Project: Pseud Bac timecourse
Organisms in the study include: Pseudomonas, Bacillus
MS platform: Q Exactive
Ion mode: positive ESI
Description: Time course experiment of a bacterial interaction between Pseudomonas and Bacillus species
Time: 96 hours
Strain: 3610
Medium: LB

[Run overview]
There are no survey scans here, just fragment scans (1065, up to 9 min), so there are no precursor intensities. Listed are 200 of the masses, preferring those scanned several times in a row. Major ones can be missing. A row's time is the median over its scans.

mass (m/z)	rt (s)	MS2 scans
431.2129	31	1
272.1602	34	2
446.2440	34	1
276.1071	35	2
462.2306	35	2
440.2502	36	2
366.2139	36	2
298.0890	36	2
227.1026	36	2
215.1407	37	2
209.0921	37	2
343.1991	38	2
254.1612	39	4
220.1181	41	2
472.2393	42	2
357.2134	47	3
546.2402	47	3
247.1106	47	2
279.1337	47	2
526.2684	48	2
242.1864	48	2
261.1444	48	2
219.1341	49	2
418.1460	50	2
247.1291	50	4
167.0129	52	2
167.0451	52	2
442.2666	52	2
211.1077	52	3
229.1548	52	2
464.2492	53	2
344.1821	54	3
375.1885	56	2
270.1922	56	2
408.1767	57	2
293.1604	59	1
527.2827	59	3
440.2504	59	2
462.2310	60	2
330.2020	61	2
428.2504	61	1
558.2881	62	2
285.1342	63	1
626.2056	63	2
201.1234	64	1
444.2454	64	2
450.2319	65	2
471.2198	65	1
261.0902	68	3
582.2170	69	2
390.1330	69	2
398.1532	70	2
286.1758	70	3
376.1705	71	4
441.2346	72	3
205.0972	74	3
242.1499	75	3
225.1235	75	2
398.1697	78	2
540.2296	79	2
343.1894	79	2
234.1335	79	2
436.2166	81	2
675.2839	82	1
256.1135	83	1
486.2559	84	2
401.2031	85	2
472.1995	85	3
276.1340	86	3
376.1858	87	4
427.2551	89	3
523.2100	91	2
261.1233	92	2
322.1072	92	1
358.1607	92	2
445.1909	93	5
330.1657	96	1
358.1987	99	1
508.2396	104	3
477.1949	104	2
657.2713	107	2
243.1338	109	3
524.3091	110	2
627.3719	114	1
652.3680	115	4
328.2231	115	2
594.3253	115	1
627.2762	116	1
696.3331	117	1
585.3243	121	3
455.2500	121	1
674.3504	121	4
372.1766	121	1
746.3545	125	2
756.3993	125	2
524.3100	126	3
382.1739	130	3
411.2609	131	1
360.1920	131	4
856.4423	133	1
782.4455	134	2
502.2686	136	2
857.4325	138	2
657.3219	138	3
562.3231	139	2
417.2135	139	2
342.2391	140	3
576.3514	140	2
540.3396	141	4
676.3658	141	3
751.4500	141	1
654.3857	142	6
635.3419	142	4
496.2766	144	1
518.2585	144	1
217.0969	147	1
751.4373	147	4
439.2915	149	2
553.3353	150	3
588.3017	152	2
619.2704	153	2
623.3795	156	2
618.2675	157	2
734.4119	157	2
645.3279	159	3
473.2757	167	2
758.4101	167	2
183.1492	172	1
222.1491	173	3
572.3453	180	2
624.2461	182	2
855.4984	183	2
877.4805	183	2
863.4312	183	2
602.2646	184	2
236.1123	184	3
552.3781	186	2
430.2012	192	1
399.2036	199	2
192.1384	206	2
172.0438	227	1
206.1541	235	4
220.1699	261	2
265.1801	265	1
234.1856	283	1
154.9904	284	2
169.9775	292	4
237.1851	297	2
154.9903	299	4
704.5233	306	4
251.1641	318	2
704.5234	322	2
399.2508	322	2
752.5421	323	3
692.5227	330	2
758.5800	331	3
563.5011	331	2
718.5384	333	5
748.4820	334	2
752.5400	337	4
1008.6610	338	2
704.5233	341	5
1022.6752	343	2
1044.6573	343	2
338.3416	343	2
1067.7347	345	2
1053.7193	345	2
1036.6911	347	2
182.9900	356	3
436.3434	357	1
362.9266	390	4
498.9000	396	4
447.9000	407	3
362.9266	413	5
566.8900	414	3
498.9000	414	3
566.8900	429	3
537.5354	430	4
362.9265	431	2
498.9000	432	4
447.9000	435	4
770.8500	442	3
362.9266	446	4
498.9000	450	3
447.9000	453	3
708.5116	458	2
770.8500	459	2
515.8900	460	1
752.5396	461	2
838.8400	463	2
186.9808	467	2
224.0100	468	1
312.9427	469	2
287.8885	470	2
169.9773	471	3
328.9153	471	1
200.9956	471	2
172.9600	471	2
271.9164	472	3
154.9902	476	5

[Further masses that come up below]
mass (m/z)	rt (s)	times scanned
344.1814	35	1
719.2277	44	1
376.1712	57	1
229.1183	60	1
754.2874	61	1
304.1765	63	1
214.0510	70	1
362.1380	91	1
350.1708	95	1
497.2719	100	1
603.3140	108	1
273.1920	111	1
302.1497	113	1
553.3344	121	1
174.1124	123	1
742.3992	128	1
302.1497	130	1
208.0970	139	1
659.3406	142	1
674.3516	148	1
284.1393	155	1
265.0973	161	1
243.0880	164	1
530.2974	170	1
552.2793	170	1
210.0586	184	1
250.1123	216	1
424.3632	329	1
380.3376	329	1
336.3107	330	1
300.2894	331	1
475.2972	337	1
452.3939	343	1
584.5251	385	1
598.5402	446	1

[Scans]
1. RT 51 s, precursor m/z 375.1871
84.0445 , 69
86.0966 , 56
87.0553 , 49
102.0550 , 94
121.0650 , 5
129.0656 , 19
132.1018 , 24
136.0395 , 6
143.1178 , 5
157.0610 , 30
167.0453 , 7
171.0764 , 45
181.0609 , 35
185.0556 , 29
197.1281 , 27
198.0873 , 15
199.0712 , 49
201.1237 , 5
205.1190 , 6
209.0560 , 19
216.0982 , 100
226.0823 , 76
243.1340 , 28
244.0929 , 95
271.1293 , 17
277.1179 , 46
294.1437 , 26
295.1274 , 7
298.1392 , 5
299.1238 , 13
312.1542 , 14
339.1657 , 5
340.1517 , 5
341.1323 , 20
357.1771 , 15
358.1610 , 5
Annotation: Neutral losses: H2O to 357.1771. [M+H]+ of C15H26N4O7; a weak lead is Asn-Glu-Ile, CCC(C)C(NC(=O)C(CCC(=O)O)NC(=O)C(N)CC(N)=O)C(=O)O or something close to it. Estimated probability 0.50.
Ranked candidates for C15H26N4O7 [M+H]+:
  Asn-Glu-Ile, CCC(C)C(NC(=O)C(CCC(=O)O)NC(=O)C(N)CC(N)=O)C(=O)O, p=0.07
  Asn-Glu-Leu, CC(C)CC(NC(=O)C(CCC(=O)O)NC(=O)C(N)CC(N)=O)C(=O)O, p=0.06
  other, p=0.87

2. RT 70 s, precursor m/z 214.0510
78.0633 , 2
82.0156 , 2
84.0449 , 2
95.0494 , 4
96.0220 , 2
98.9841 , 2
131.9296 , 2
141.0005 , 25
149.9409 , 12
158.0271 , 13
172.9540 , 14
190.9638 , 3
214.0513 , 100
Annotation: [M+Na]+ of C7H13NO3S, probably N-acetyl-dl-methionine, CSCCC(NC(C)=O)C(=O)O. This ion alone may not settle the call. Estimated probability 0.85.

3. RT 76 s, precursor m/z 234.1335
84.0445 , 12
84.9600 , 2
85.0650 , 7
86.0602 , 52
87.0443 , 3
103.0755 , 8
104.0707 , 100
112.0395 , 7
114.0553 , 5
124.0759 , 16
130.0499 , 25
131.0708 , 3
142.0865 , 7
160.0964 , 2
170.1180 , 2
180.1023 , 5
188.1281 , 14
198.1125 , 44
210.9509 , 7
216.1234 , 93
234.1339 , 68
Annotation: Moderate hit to Hopantenic acid, C(CCNC(=O)C(O)C(C)(C)CO)C(=O)O; C10H19NO5 as [M+H]+. The formula is firmer than the structure. Class: Carboxylic acids and derivatives.

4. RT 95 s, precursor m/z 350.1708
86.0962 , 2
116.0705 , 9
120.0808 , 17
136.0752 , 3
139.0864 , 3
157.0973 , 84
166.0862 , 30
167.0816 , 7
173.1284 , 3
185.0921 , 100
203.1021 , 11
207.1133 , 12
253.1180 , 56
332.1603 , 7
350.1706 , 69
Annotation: [M+H]+ of C17H23N3O5; probably Pro-Ser-Phe, O=C(O)C(Cc1ccccc1)NC(=O)C(CO)NC(=O)C1CCCN1 or a near isomer. Estimated probability 0.71.

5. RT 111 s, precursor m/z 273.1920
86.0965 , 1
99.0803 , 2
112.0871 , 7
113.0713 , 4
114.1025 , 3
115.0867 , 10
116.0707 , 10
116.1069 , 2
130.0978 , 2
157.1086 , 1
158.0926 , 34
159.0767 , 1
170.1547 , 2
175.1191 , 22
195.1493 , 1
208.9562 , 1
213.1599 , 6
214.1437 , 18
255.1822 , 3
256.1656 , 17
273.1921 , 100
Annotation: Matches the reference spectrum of Arg-C6:0. Formula C12H24N4O3, ion [M+H]+, structure CCCCCC(=O)NC(CCCNC(=N)N)C(=O)O.

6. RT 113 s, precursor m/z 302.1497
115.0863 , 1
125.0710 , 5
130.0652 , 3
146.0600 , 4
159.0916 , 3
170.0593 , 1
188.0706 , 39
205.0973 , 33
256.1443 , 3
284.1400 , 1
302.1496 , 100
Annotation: [M+H]+ of C16H19N3O3; a weak lead is prolyltryptophan, O=C(O)C(Cc1c[nH]c2ccccc12)NC(=O)C1CCCN1 or something close to it. Estimated probability 0.70. Likely class: Carboxylic acids and derivatives.

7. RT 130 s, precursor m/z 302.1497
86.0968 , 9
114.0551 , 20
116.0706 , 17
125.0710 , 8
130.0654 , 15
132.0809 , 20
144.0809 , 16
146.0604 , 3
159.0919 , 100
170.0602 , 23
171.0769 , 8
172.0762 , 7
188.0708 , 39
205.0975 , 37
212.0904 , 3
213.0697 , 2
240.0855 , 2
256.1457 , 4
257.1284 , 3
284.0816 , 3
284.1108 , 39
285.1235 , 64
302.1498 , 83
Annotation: Level 3: C16H19N3O3 | [M+H]+ | trp-pro or isomer | NC(Cc1c[nH]c2ccccc12)C(=O)N1CCCC1C(=O)O

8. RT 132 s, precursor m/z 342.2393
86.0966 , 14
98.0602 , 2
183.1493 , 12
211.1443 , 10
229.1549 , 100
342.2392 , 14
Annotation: Level 2: diprotin A | C17H31N3O4 | [M+H]+ | C(=O)(NC(C(=O)O)C(C)CC)C1CCCN1C(=O)C(N)C(C)CC Isomers are not excluded. Belongs to Organic acids and derivatives > Carboxylic acids and derivatives.

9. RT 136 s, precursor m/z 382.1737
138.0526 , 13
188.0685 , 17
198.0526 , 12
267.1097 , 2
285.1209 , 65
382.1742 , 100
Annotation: [M+Na]+ of C19H25N3O4; probably Pro-Phe-Pro, O=C(NC(Cc1ccccc1)C(=O)N1CCCC1C(=O)O)C1CCCN1 or a near isomer. Estimated probability 0.72. Likely class: Polypeptides.

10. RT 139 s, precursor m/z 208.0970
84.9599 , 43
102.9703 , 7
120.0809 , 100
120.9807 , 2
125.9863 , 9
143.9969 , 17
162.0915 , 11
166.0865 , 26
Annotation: N-acetylphenylalanine, CC(=O)NC(Cc1ccccc1)C(=O)O; C11H13NO3, [M+H]+. No standard was run. Estimated probability 0.93. Likely class: Carboxylic acids and derivatives.
Ranked candidates for C11H13NO3 [M+H]+:
  N-acetylphenylalanine, CC(=O)NC(Cc1ccccc1)C(=O)O, p=0.93
  other, p=0.07

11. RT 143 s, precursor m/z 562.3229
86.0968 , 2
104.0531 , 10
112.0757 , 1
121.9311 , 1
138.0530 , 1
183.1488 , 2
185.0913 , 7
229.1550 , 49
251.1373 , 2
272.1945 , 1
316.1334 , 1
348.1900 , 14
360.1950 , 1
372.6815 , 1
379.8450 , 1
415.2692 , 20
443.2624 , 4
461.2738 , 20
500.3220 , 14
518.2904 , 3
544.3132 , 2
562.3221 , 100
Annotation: [M+Na]+ of C26H45N5O7; a weak lead is CCC(C)C(N)C(=O)N1CCCC1C(=O)N1CCCC1C(=O)NC(CC(C)C)C(=O)NC(C(=O)O)C(C)O or something close to it. Estimated probability 0.52. Likely class: Polypeptides.
Ranked candidates for C26H45N5O7 [M+Na]+:
  CCC(C)C(N)C(=O)N1CCCC1C(=O)N1CCCC1C(=O)NC(CC(C)C)C(=O)NC(C(=O)O)C(C)O, p=0.26
  CCC(C)C(N)C(=O)N1CCCC1C(=O)N1CCCC1C(=O)NC(C(=O)NC(C(=O)O)C(C)O)C(C)CC (in silico), p=0.05
  CC(C)CC(N)C(=O)N1CCCC1C(=O)N1CCCC1C(=O)NC(CC(C)C)C(=O)NC(C(=O)O)C(C)O (in silico), p=0.03
  CCC(C)C(NC(=O)C1CCCN1C(=O)C1CCCN1C(=O)C(N)CC(C)C)C(=O)NC(C(=O)O)C(C)O (in silico), p=0.03
  other, p=0.63

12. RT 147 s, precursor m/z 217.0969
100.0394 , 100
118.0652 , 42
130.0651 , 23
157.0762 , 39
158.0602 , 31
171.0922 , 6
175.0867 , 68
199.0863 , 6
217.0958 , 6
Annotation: Neutral losses: C2H2O to 175.0867, C2H4O2 to 157.0762. [M+H]+ of C12H12N2O2, probably N-Acetyl-beta-oxotryptamine, CC(=O)NCC(=O)c1c[nH]c2ccccc12. Estimated probability 0.70. Likely class: Indoles and derivatives.
Ranked candidates for C12H12N2O2 [M+H]+:
  N-Acetyl-beta-oxotryptamine, CC(=O)NCC(=O)c1c[nH]c2ccccc12, p=0.70
  N-[(1S)-1-(1H-indol-3-yl)-2-oxoethyl]acetamide, CC(=O)NC(C=O)c1c[nH]c2ccccc12, p=0.04
  other, p=0.26

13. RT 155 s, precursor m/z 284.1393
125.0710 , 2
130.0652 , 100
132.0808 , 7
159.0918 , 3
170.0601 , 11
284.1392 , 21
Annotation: cyclo(L-Trp-L-Pro), C16H17N3O2, [M+H]+, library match (level 2). SMILES [nH]1cc(CC2NC(=O)C3CCCN3C2=O)c2ccccc12 Isomers are not excluded. Class: Organic acids and derivatives / Carboxylic acids and derivatives.

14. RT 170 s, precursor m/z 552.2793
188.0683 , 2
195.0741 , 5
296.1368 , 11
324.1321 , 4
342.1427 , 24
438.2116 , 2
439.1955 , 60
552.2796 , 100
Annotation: [M+Na]+ of C27H39N5O6; a weak lead is CC(C)CC(NC(=O)C1CCCN1C(=O)C(Cc1ccccc1)NC(=O)C1CCCN1C(=O)CN)C(=O)O or something close to it. Estimated probability 0.52. Likely class: Polypeptides.

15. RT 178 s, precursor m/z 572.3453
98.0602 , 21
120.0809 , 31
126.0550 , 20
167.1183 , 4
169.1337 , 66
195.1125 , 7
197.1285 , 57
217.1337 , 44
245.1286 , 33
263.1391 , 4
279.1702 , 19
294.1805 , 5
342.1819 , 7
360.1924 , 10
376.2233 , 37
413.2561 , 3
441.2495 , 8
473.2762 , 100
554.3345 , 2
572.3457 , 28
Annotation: [M+H]+ of C30H45N5O6; a weak lead is CC(C)CC(NC(=O)C(Cc1ccccc1)NC(=O)C1CCCN1C(=O)C1CCCN1C(=O)C(N)C(C)C)C(=O)O or something close to it. Estimated probability 0.57.

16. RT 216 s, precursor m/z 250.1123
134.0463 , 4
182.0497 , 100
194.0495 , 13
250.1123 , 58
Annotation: Neutral losses: C4H8 to 194.0495, C5H8 to 182.0497. Tentatively N-(3-methylbut-2-enyl)-2-methylsulfanyl-7H-purin-6-amine, CSc1nc(NCC=C(C)C)c2[nH]cnc2n1 (C11H15N5S, [M+H]+). Estimated probability 0.61.
Ranked candidates for C11H15N5S [M+H]+:
  N-(3-methylbut-2-enyl)-2-methylsulfanyl-7H-purin-6-amine, CSc1nc(NCC=C(C)C)c2[nH]cnc2n1, p=0.61
  other, p=0.39

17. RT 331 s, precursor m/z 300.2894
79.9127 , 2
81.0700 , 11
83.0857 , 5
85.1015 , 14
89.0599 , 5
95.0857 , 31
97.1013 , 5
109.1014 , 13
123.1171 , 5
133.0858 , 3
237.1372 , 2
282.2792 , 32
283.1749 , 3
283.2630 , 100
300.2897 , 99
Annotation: Neutral losses: NH3 to 283.2630, H2O to 282.2792. [M+H]+ of C18H37NO2; probably Palmitoylethanolamide, CCCCCCCCCCCCCCCC(=O)NCCO or a near isomer. Estimated probability 0.76. Likely class: Organonitrogen compounds.

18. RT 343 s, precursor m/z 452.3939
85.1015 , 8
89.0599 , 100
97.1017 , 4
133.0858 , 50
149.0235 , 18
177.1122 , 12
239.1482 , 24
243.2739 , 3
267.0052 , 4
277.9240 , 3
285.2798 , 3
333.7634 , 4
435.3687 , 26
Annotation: Neutral losses: NH3 to 435.3687. [M+NH4]+ of C24H50O6; a weak lead is CCCCCCCCCCCCCCOCCOCCOCCOCCOCCO or something close to it. Estimated probability 0.54. Likely class: Organooxygen compounds.

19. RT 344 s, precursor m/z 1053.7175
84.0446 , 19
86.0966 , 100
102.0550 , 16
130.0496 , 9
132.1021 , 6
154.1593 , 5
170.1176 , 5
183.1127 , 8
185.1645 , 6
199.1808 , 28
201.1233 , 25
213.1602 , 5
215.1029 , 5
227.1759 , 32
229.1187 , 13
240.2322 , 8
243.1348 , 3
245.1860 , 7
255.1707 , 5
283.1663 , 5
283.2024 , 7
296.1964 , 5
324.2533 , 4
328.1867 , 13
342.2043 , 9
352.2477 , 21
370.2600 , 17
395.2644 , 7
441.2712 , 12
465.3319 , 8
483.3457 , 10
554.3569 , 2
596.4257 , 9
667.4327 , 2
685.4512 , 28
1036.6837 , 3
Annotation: [M+NH4]+ of C53H93N7O13; a weak lead is CCCCCCCCCCCCC1CC(=O)NC(CCC(=O)O)C(=O)NC(CC(C)C)C(=O)NC(CC(C)C)C(=O)NC(C(C)C)C(=O)NC(CC(=O)O)C(=O)NC(CC(C)C)C(=O)NC(CC(C)C)C(=O)O1 or something close to it. Estimated probability 0.52. Likely class: Peptidomimetics.
Ranked candidates for C53H93N7O13 [M+NH4]+:
  CCCCCCCCCCCCC1CC(=O)NC(CCC(=O)O)C(=O)NC(CC(C)C)C(=O)NC(CC(C)C)C(=O)NC(C(C)C)C(=O)NC(CC(=O)O)C(=O)NC(CC(C)C)C(=O)NC(CC(C)C)C(=O)O1, p=0.06
  Surfactin C, CC(C)CCCCCCCCCC1CC(O)=NC(CCC(=O)O)C(O)=NC(CC(C)C)C(O)=NC(CC(C)C)C(O)=NC(C(C)C)C(O)=NC(CC(=O)O)C(O)=NC(CC(C)C)C(O)=NC(CC(C)C)C(=O)O1, p=0.06
  other, p=0.88

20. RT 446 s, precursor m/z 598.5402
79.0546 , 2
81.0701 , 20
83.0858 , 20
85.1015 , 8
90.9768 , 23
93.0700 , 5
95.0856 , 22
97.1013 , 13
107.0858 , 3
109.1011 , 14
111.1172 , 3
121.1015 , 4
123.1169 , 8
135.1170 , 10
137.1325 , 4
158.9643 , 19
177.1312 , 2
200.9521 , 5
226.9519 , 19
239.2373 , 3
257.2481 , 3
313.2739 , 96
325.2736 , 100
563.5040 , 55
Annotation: Level 3: DG 16:0_17:1 | C36H68O5 | [M+NH4]+. Double-bond positions are not determined.

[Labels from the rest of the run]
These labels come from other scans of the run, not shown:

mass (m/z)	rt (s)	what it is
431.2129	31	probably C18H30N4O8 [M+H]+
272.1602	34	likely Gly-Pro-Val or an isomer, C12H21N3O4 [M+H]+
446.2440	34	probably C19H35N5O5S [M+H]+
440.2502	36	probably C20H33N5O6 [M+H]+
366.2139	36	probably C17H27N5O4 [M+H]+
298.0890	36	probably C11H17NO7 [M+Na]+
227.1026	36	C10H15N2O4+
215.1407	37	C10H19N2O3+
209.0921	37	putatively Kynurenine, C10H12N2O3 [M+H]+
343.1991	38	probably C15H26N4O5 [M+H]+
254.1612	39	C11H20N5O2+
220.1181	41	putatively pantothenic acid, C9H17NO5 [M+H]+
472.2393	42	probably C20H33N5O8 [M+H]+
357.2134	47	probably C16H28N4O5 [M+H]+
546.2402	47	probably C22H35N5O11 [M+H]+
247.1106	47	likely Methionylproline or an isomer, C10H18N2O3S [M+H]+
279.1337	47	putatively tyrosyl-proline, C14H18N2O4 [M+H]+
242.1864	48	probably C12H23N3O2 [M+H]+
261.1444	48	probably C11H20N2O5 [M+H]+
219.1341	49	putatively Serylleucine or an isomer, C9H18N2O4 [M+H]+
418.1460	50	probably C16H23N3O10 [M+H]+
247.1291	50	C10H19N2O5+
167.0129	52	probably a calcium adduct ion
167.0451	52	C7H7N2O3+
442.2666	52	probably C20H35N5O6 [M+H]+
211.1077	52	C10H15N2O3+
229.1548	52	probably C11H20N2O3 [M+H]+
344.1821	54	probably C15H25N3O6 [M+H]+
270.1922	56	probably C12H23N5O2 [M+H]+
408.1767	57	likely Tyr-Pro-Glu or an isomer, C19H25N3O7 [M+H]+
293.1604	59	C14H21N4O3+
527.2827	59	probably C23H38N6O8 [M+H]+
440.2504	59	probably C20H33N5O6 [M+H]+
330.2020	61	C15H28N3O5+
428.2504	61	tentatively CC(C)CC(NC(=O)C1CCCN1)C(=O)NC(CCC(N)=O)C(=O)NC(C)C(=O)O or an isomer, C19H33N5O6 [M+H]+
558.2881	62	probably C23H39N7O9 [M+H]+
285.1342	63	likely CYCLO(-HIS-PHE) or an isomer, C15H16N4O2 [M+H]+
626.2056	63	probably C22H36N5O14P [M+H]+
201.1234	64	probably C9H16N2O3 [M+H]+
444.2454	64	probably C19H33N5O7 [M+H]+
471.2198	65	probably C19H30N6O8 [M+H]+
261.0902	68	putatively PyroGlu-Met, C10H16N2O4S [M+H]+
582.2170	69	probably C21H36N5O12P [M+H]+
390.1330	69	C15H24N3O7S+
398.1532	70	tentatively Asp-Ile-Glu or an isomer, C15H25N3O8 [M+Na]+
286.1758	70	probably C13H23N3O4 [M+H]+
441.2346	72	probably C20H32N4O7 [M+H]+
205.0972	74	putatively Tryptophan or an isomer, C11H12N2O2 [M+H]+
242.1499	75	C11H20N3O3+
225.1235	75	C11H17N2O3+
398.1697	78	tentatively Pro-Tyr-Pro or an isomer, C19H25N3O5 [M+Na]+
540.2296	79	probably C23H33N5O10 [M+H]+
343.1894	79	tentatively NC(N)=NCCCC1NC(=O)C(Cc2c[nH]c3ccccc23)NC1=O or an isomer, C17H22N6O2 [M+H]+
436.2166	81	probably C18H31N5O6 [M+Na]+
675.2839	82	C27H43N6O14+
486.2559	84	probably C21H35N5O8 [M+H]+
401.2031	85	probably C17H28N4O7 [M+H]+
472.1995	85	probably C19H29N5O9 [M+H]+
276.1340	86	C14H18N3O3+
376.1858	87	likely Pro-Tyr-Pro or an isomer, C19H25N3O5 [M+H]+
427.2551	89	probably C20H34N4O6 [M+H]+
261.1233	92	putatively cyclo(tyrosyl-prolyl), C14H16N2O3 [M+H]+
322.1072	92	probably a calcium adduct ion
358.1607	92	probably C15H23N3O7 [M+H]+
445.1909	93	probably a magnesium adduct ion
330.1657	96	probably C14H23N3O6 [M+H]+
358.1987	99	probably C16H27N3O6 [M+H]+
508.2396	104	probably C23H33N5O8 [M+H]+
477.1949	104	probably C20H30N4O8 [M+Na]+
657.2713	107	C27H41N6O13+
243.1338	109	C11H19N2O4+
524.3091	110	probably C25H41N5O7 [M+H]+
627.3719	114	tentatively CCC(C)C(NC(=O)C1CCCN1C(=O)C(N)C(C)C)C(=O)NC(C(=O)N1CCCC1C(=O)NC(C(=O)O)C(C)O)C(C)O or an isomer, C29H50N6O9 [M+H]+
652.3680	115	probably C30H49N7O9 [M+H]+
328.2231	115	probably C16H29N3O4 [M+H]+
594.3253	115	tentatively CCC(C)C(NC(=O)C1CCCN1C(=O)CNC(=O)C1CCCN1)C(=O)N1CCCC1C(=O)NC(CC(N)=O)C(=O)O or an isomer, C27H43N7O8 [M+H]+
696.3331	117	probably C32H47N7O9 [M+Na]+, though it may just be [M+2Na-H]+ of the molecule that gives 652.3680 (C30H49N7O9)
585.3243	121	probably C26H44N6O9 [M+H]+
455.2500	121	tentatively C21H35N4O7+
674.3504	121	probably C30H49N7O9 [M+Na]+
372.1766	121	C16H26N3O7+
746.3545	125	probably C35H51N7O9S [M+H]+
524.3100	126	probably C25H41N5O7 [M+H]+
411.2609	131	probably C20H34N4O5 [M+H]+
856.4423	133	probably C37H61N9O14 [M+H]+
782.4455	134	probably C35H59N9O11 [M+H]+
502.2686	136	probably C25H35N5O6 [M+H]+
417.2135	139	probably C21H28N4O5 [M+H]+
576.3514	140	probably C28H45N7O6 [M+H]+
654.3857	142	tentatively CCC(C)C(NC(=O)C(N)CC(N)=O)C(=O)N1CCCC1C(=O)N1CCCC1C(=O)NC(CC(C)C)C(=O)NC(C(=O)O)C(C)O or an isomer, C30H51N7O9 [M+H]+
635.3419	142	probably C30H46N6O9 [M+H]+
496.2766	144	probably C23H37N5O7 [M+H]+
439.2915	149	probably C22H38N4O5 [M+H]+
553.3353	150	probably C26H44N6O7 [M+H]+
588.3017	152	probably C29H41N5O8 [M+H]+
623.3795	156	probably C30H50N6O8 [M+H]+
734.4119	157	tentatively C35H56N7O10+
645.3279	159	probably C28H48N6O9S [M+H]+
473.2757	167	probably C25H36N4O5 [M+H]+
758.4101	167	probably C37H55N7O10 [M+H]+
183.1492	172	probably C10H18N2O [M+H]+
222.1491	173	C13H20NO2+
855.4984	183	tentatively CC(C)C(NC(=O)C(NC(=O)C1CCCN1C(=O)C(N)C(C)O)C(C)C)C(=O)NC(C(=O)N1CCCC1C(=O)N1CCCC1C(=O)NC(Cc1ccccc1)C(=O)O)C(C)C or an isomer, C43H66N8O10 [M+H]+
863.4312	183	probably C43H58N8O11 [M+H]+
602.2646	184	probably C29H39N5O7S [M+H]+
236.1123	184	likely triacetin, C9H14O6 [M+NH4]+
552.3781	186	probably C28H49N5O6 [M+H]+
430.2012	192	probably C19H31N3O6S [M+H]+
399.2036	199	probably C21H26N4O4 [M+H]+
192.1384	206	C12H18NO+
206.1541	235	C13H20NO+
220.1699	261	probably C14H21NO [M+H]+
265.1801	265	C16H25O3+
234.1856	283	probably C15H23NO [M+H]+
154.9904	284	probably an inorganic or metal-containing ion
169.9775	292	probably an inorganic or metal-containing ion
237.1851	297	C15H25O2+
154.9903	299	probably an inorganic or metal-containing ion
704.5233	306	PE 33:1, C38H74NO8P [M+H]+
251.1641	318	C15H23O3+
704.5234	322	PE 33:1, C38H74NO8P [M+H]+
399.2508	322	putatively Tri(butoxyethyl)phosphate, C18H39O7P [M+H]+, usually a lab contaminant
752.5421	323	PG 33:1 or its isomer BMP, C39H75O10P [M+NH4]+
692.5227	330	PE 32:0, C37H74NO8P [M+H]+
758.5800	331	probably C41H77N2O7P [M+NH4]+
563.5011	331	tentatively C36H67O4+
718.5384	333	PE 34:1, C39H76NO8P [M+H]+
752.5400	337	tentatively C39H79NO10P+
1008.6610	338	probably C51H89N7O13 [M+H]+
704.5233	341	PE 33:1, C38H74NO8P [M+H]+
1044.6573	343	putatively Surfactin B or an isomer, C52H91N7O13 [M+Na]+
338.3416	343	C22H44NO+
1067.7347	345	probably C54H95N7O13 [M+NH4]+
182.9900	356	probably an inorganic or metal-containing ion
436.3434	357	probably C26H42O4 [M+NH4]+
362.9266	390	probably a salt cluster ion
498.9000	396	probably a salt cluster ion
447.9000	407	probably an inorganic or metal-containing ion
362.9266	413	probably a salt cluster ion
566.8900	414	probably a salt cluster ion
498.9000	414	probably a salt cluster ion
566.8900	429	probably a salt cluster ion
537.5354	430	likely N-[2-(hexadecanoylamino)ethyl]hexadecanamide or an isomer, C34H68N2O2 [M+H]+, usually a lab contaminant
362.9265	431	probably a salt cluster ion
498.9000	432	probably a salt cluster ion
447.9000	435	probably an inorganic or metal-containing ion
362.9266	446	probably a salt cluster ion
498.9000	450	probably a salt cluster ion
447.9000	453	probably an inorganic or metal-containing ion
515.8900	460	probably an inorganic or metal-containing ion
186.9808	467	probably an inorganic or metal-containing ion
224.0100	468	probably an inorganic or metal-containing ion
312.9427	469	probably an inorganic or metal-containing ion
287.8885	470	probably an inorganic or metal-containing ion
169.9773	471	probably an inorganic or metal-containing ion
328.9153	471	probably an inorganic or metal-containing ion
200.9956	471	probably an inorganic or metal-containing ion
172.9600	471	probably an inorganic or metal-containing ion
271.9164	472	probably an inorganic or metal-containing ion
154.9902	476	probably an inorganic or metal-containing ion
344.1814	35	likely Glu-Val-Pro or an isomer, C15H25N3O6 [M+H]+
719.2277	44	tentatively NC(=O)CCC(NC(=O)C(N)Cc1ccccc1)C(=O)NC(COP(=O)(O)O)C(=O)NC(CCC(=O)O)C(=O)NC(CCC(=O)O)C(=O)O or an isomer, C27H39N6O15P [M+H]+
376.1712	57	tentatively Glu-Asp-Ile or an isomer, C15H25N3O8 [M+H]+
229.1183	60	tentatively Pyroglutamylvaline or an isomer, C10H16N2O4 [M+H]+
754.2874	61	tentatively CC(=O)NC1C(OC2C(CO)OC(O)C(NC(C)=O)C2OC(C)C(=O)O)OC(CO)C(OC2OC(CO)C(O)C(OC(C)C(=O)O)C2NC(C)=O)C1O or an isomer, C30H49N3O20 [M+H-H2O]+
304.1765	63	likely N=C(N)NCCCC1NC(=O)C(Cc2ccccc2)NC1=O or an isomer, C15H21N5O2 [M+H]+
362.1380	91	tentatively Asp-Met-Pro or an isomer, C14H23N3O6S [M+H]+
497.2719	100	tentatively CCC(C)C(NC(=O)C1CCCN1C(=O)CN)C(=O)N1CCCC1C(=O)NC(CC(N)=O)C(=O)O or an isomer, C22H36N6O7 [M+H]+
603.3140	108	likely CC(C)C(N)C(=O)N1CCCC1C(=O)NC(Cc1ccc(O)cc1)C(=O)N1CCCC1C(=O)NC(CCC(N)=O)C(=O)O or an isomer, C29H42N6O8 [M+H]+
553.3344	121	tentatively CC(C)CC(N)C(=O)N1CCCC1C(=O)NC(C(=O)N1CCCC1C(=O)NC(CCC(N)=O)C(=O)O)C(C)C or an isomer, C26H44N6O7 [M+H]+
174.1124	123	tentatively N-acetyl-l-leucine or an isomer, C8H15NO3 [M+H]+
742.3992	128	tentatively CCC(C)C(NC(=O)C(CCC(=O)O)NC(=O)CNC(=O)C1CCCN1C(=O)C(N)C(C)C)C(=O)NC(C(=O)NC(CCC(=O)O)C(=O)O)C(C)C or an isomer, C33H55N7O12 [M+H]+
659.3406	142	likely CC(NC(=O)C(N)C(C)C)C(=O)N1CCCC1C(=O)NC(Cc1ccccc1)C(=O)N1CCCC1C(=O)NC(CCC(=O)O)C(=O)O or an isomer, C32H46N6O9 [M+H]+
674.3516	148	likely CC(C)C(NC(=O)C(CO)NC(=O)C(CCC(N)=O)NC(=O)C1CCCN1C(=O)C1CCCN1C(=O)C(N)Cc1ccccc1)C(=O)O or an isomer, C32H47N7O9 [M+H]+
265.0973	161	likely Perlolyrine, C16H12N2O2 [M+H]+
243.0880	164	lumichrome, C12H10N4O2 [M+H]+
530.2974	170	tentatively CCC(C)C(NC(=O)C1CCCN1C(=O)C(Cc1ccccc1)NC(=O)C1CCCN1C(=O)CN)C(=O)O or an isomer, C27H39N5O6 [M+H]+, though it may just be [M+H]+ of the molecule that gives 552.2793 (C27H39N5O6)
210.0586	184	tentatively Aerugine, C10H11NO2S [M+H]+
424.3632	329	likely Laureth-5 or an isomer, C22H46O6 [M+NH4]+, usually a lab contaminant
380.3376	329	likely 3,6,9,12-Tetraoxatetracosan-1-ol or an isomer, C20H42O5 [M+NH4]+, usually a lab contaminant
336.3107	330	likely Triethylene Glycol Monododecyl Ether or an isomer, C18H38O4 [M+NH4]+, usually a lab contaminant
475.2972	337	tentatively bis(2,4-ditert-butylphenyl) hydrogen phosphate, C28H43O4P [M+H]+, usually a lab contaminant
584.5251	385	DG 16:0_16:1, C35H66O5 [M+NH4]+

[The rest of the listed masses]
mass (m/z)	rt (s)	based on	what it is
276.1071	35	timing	probably [M+H]+ of the molecule that gives 298.0890 (C11H17NO7)
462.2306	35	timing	probably [M+Na]+ of the molecule that gives 440.2502 (C20H33N5O6)
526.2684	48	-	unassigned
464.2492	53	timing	probably [M+Na]+ of the molecule that gives 442.2666 (C20H35N5O6)
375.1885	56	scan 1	tentatively Asn-Glu-Ile or an isomer, C15H26N4O7 [M+H]+
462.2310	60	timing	probably [M+Na]+ of the molecule that gives 440.2504 (C20H33N5O6)
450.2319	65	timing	probably [M+Na]+ of the molecule that gives 428.2504 (C19H33N5O6)
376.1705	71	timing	probably [M+H]+ of the molecule that gives 398.1532 (tentatively Asp-Ile-Glu or an isomer)
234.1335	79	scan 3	tentatively Hopantenic acid or an isomer, C10H19NO5 [M+H]+
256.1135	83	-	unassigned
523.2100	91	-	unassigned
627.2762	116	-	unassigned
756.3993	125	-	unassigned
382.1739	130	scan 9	likely Pro-Phe-Pro or an isomer, C19H25N3O4 [M+Na]+
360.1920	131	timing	probably [M+H]+ of the molecule that gives 382.1739 (likely Pro-Phe-Pro or an isomer)
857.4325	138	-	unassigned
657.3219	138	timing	probably [M+Na]+ of the molecule that gives 635.3419 (C30H46N6O9)
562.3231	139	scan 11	tentatively CCC(C)C(N)C(=O)N1CCCC1C(=O)N1CCCC1C(=O)NC(CC(C)C)C(=O)NC(C(=O)O)C(C)O or an isomer, C26H45N5O7 [M+Na]+
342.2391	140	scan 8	putatively diprotin A or an isomer, C17H31N3O4 [M+H]+
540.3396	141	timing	probably [M+H]+ of the molecule that gives 562.3231 (C26H45N5O7)
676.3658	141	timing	probably [M+NH4]+ of the molecule that gives 659.3406 (C32H46N6O9)
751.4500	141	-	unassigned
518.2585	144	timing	probably [M+Na]+ of the molecule that gives 496.2766 (C23H37N5O7)
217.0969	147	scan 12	likely N-Acetyl-beta-oxotryptamine, C12H12N2O2 [M+H]+
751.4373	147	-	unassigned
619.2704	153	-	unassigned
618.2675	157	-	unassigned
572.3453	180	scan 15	tentatively CC(C)CC(NC(=O)C(Cc1ccccc1)NC(=O)C1CCCN1C(=O)C1CCCN1C(=O)C(N)C(C)C)C(=O)O or an isomer, C30H45N5O6 [M+H]+
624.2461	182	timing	probably [M+Na]+ of the molecule that gives 602.2646 (C29H39N5O7S)
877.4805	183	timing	probably [M+Na]+ of the molecule that gives 855.4984 (C43H66N8O10)
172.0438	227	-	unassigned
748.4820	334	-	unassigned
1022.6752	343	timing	probably [M+H]+ of the molecule that gives 1044.6573 (putatively Surfactin B or an isomer)
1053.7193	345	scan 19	tentatively CCCCCCCCCCCCC1CC(=O)NC(CCC(=O)O)C(=O)NC(CC(C)C)C(=O)NC(CC(C)C)C(=O)NC(C(C)C)C(=O)NC(CC(=O)O)C(=O)NC(CC(C)C)C(=O)NC(CC(C)C)C(=O)O1 or an isomer, C53H93N7O13 [M+NH4]+
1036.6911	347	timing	probably [M+H]+ of the molecule that gives 1053.7193 (C53H93N7O13)
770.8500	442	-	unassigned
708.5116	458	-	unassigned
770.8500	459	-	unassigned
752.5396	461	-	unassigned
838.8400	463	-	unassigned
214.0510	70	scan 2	likely N-acetyl-dl-methionine, C7H13NO3S [M+Na]+
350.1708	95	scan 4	likely Pro-Ser-Phe or an isomer, C17H23N3O5 [M+H]+
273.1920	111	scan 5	putatively Arg-C6:0, C12H24N4O3 [M+H]+
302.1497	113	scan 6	tentatively prolyltryptophan or an isomer, C16H19N3O3 [M+H]+
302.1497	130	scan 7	tentatively trp-pro or an isomer, C16H19N3O3 [M+H]+
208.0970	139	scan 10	N-acetylphenylalanine, C11H13NO3 [M+H]+
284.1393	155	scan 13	putatively cyclo(L-Trp-L-Pro), C16H17N3O2 [M+H]+
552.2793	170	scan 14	tentatively CC(C)CC(NC(=O)C1CCCN1C(=O)C(Cc1ccccc1)NC(=O)C1CCCN1C(=O)CN)C(=O)O or an isomer, C27H39N5O6 [M+Na]+
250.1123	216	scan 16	tentatively N-(3-methylbut-2-enyl)-2-methylsulfanyl-7H-purin-6-amine, C11H15N5S [M+H]+
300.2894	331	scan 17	likely Palmitoylethanolamide or an isomer, C18H37NO2 [M+H]+
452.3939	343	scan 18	tentatively CCCCCCCCCCCCCCOCCOCCOCCOCCOCCO or an isomer, C24H50O6 [M+NH4]+, usually a lab contaminant
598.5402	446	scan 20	DG 16:0_17:1, C36H68O5 [M+NH4]+

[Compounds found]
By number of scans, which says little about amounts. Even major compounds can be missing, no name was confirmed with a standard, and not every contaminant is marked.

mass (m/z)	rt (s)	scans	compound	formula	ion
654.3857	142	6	tentatively CCC(C)C(NC(=O)C(N)CC(N)=O)C(=O)N1CCCC1C(=O)N1CCCC1C(=O)NC(CC(C)C)C(=O)NC(C(=O)O)C(C)O or an isomer	C30H51N7O9	[M+H]+
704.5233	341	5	PE 33:1	C38H74NO8P	[M+H]+
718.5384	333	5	PE 34:1	C39H76NO8P	[M+H]+
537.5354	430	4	likely N-[2-(hexadecanoylamino)ethyl]hexadecanamide or an isomer, usually a lab contaminant	C34H68N2O2	[M+H]+
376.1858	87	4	likely Pro-Tyr-Pro or an isomer	C19H25N3O5	[M+H]+
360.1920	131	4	likely Pro-Phe-Pro or an isomer	C19H25N3O4	probably [M+H]+
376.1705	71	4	tentatively Asp-Ile-Glu or an isomer	C15H25N3O8	probably [M+H]+
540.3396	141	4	tentatively CCC(C)C(N)C(=O)N1CCCC1C(=O)N1CCCC1C(=O)NC(CC(C)C)C(=O)NC(C(=O)O)C(C)O or an isomer	C26H45N5O7	probably [M+H]+
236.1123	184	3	likely triacetin	C9H14O6	[M+NH4]+
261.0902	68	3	putatively PyroGlu-Met	C10H16N2O4S	[M+H]+
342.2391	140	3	putatively diprotin A or an isomer	C17H31N3O4	[M+H]+
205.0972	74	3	putatively Tryptophan or an isomer	C11H12N2O2	[M+H]+
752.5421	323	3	PG 33:1 or its isomer BMP	C39H75O10P	[M+NH4]+
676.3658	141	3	likely CC(NC(=O)C(N)C(C)C)C(=O)N1CCCC1C(=O)NC(Cc1ccccc1)C(=O)N1CCCC1C(=O)NC(CCC(=O)O)C(=O)O or an isomer	C32H46N6O9	probably [M+NH4]+
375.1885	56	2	tentatively Asn-Glu-Ile or an isomer	C15H26N4O7	[M+H]+
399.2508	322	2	putatively Tri(butoxyethyl)phosphate, usually a lab contaminant	C18H39O7P	[M+H]+
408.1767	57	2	likely Tyr-Pro-Glu or an isomer	C19H25N3O7	[M+H]+
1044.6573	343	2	putatively Surfactin B or an isomer	C52H91N7O13	[M+Na]+
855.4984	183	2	tentatively CC(C)C(NC(=O)C(NC(=O)C1CCCN1C(=O)C(N)C(C)O)C(C)C)C(=O)NC(C(=O)N1CCCC1C(=O)N1CCCC1C(=O)NC(Cc1ccccc1)C(=O)O)C(C)C or an isomer	C43H66N8O10	[M+H]+
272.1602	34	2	likely Gly-Pro-Val or an isomer	C12H21N3O4	[M+H]+
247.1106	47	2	likely Methionylproline or an isomer	C10H18N2O3S	[M+H]+
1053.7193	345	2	tentatively CCCCCCCCCCCCC1CC(=O)NC(CCC(=O)O)C(=O)NC(CC(C)C)C(=O)NC(CC(C)C)C(=O)NC(C(C)C)C(=O)NC(CC(=O)O)C(=O)NC(CC(C)C)C(=O)NC(CC(C)C)C(=O)O1 or an isomer	C53H93N7O13	[M+NH4]+
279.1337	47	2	putatively tyrosyl-proline	C14H18N2O4	[M+H]+
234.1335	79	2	tentatively Hopantenic acid or an isomer	C10H19NO5	[M+H]+
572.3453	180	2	tentatively CC(C)CC(NC(=O)C(Cc1ccccc1)NC(=O)C1CCCN1C(=O)C1CCCN1C(=O)C(N)C(C)C)C(=O)O or an isomer	C30H45N5O6	[M+H]+
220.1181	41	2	putatively pantothenic acid	C9H17NO5	[M+H]+
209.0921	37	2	putatively Kynurenine	C10H12N2O3	[M+H]+
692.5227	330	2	PE 32:0	C37H74NO8P	[M+H]+
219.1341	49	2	putatively Serylleucine or an isomer	C9H18N2O4	[M+H]+
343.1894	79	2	tentatively NC(N)=NCCCC1NC(=O)C(Cc2c[nH]c3ccccc23)NC1=O or an isomer	C17H22N6O2	[M+H]+
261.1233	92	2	putatively cyclo(tyrosyl-prolyl)	C14H16N2O3	[M+H]+
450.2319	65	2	tentatively CC(C)CC(NC(=O)C1CCCN1)C(=O)NC(CCC(N)=O)C(=O)NC(C)C(=O)O or an isomer	C19H33N5O6	probably [M+Na]+
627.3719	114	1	tentatively CCC(C)C(NC(=O)C1CCCN1C(=O)C(N)C(C)C)C(=O)NC(C(=O)N1CCCC1C(=O)NC(C(=O)O)C(C)O)C(C)O or an isomer	C29H50N6O9	[M+H]+
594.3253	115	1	tentatively CCC(C)C(NC(=O)C1CCCN1C(=O)CNC(=O)C1CCCN1)C(=O)N1CCCC1C(=O)NC(CC(N)=O)C(=O)O or an isomer	C27H43N7O8	[M+H]+
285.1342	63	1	likely CYCLO(-HIS-PHE) or an isomer	C15H16N4O2	[M+H]+
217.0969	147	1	likely N-Acetyl-beta-oxotryptamine	C12H12N2O2	[M+H]+
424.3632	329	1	likely Laureth-5 or an isomer, usually a lab contaminant	C22H46O6	[M+NH4]+
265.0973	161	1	likely Perlolyrine	C16H12N2O2	[M+H]+
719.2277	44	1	tentatively NC(=O)CCC(NC(=O)C(N)Cc1ccccc1)C(=O)NC(COP(=O)(O)O)C(=O)NC(CCC(=O)O)C(=O)NC(CCC(=O)O)C(=O)O or an isomer	C27H39N6O15P	[M+H]+
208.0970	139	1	N-acetylphenylalanine	C11H13NO3	[M+H]+
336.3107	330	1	likely Triethylene Glycol Monododecyl Ether or an isomer, usually a lab contaminant	C18H38O4	[M+NH4]+
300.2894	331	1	likely Palmitoylethanolamide or an isomer	C18H37NO2	[M+H]+
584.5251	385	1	DG 16:0_16:1	C35H66O5	[M+NH4]+
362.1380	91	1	tentatively Asp-Met-Pro or an isomer	C14H23N3O6S	[M+H]+
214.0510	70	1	likely N-acetyl-dl-methionine	C7H13NO3S	[M+Na]+
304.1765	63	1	likely N=C(N)NCCCC1NC(=O)C(Cc2ccccc2)NC1=O or an isomer	C15H21N5O2	[M+H]+
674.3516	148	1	likely CC(C)C(NC(=O)C(CO)NC(=O)C(CCC(N)=O)NC(=O)C1CCCN1C(=O)C1CCCN1C(=O)C(N)Cc1ccccc1)C(=O)O or an isomer	C32H47N7O9	[M+H]+
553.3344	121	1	tentatively CC(C)CC(N)C(=O)N1CCCC1C(=O)NC(C(=O)N1CCCC1C(=O)NC(CCC(N)=O)C(=O)O)C(C)C or an isomer	C26H44N6O7	[M+H]+
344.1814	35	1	likely Glu-Val-Pro or an isomer	C15H25N3O6	[M+H]+
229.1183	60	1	tentatively Pyroglutamylvaline or an isomer	C10H16N2O4	[M+H]+
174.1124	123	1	tentatively N-acetyl-l-leucine or an isomer	C8H15NO3	[M+H]+
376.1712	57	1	tentatively Glu-Asp-Ile or an isomer	C15H25N3O8	[M+H]+
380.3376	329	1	likely 3,6,9,12-Tetraoxatetracosan-1-ol or an isomer, usually a lab contaminant	C20H42O5	[M+NH4]+
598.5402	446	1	DG 16:0_17:1	C36H68O5	[M+NH4]+
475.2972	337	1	tentatively bis(2,4-ditert-butylphenyl) hydrogen phosphate, usually a lab contaminant	C28H43O4P	[M+H]+
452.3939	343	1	tentatively CCCCCCCCCCCCCCOCCOCCOCCOCCOCCO or an isomer, usually a lab contaminant	C24H50O6	[M+NH4]+
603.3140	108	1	likely CC(C)C(N)C(=O)N1CCCC1C(=O)NC(Cc1ccc(O)cc1)C(=O)N1CCCC1C(=O)NC(CCC(N)=O)C(=O)O or an isomer	C29H42N6O8	[M+H]+
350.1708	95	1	likely Pro-Ser-Phe or an isomer	C17H23N3O5	[M+H]+
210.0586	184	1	tentatively Aerugine	C10H11NO2S	[M+H]+
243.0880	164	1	lumichrome	C12H10N4O2	[M+H]+
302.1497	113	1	tentatively prolyltryptophan or an isomer	C16H19N3O3	[M+H]+
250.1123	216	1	tentatively N-(3-methylbut-2-enyl)-2-methylsulfanyl-7H-purin-6-amine	C11H15N5S	[M+H]+
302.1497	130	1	tentatively trp-pro or an isomer	C16H19N3O3	[M+H]+
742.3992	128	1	tentatively CCC(C)C(NC(=O)C(CCC(=O)O)NC(=O)CNC(=O)C1CCCN1C(=O)C(N)C(C)C)C(=O)NC(C(=O)NC(CCC(=O)O)C(=O)O)C(C)C or an isomer	C33H55N7O12	[M+H]+
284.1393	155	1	putatively cyclo(L-Trp-L-Pro)	C16H17N3O2	[M+H]+
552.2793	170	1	tentatively CC(C)CC(NC(=O)C1CCCN1C(=O)C(Cc1ccccc1)NC(=O)C1CCCN1C(=O)CN)C(=O)O or an isomer	C27H39N5O6	[M+Na]+
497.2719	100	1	tentatively CCC(C)C(NC(=O)C1CCCN1C(=O)CN)C(=O)N1CCCC1C(=O)NC(CC(N)=O)C(=O)O or an isomer	C22H36N6O7	[M+H]+
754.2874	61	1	tentatively CC(=O)NC1C(OC2C(CO)OC(O)C(NC(C)=O)C2OC(C)C(=O)O)OC(CO)C(OC2OC(CO)C(O)C(OC(C)C(=O)O)C2NC(C)=O)C1O or an isomer	C30H49N3O20	[M+H-H2O]+
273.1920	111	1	putatively Arg-C6:0	C12H24N4O3	[M+H]+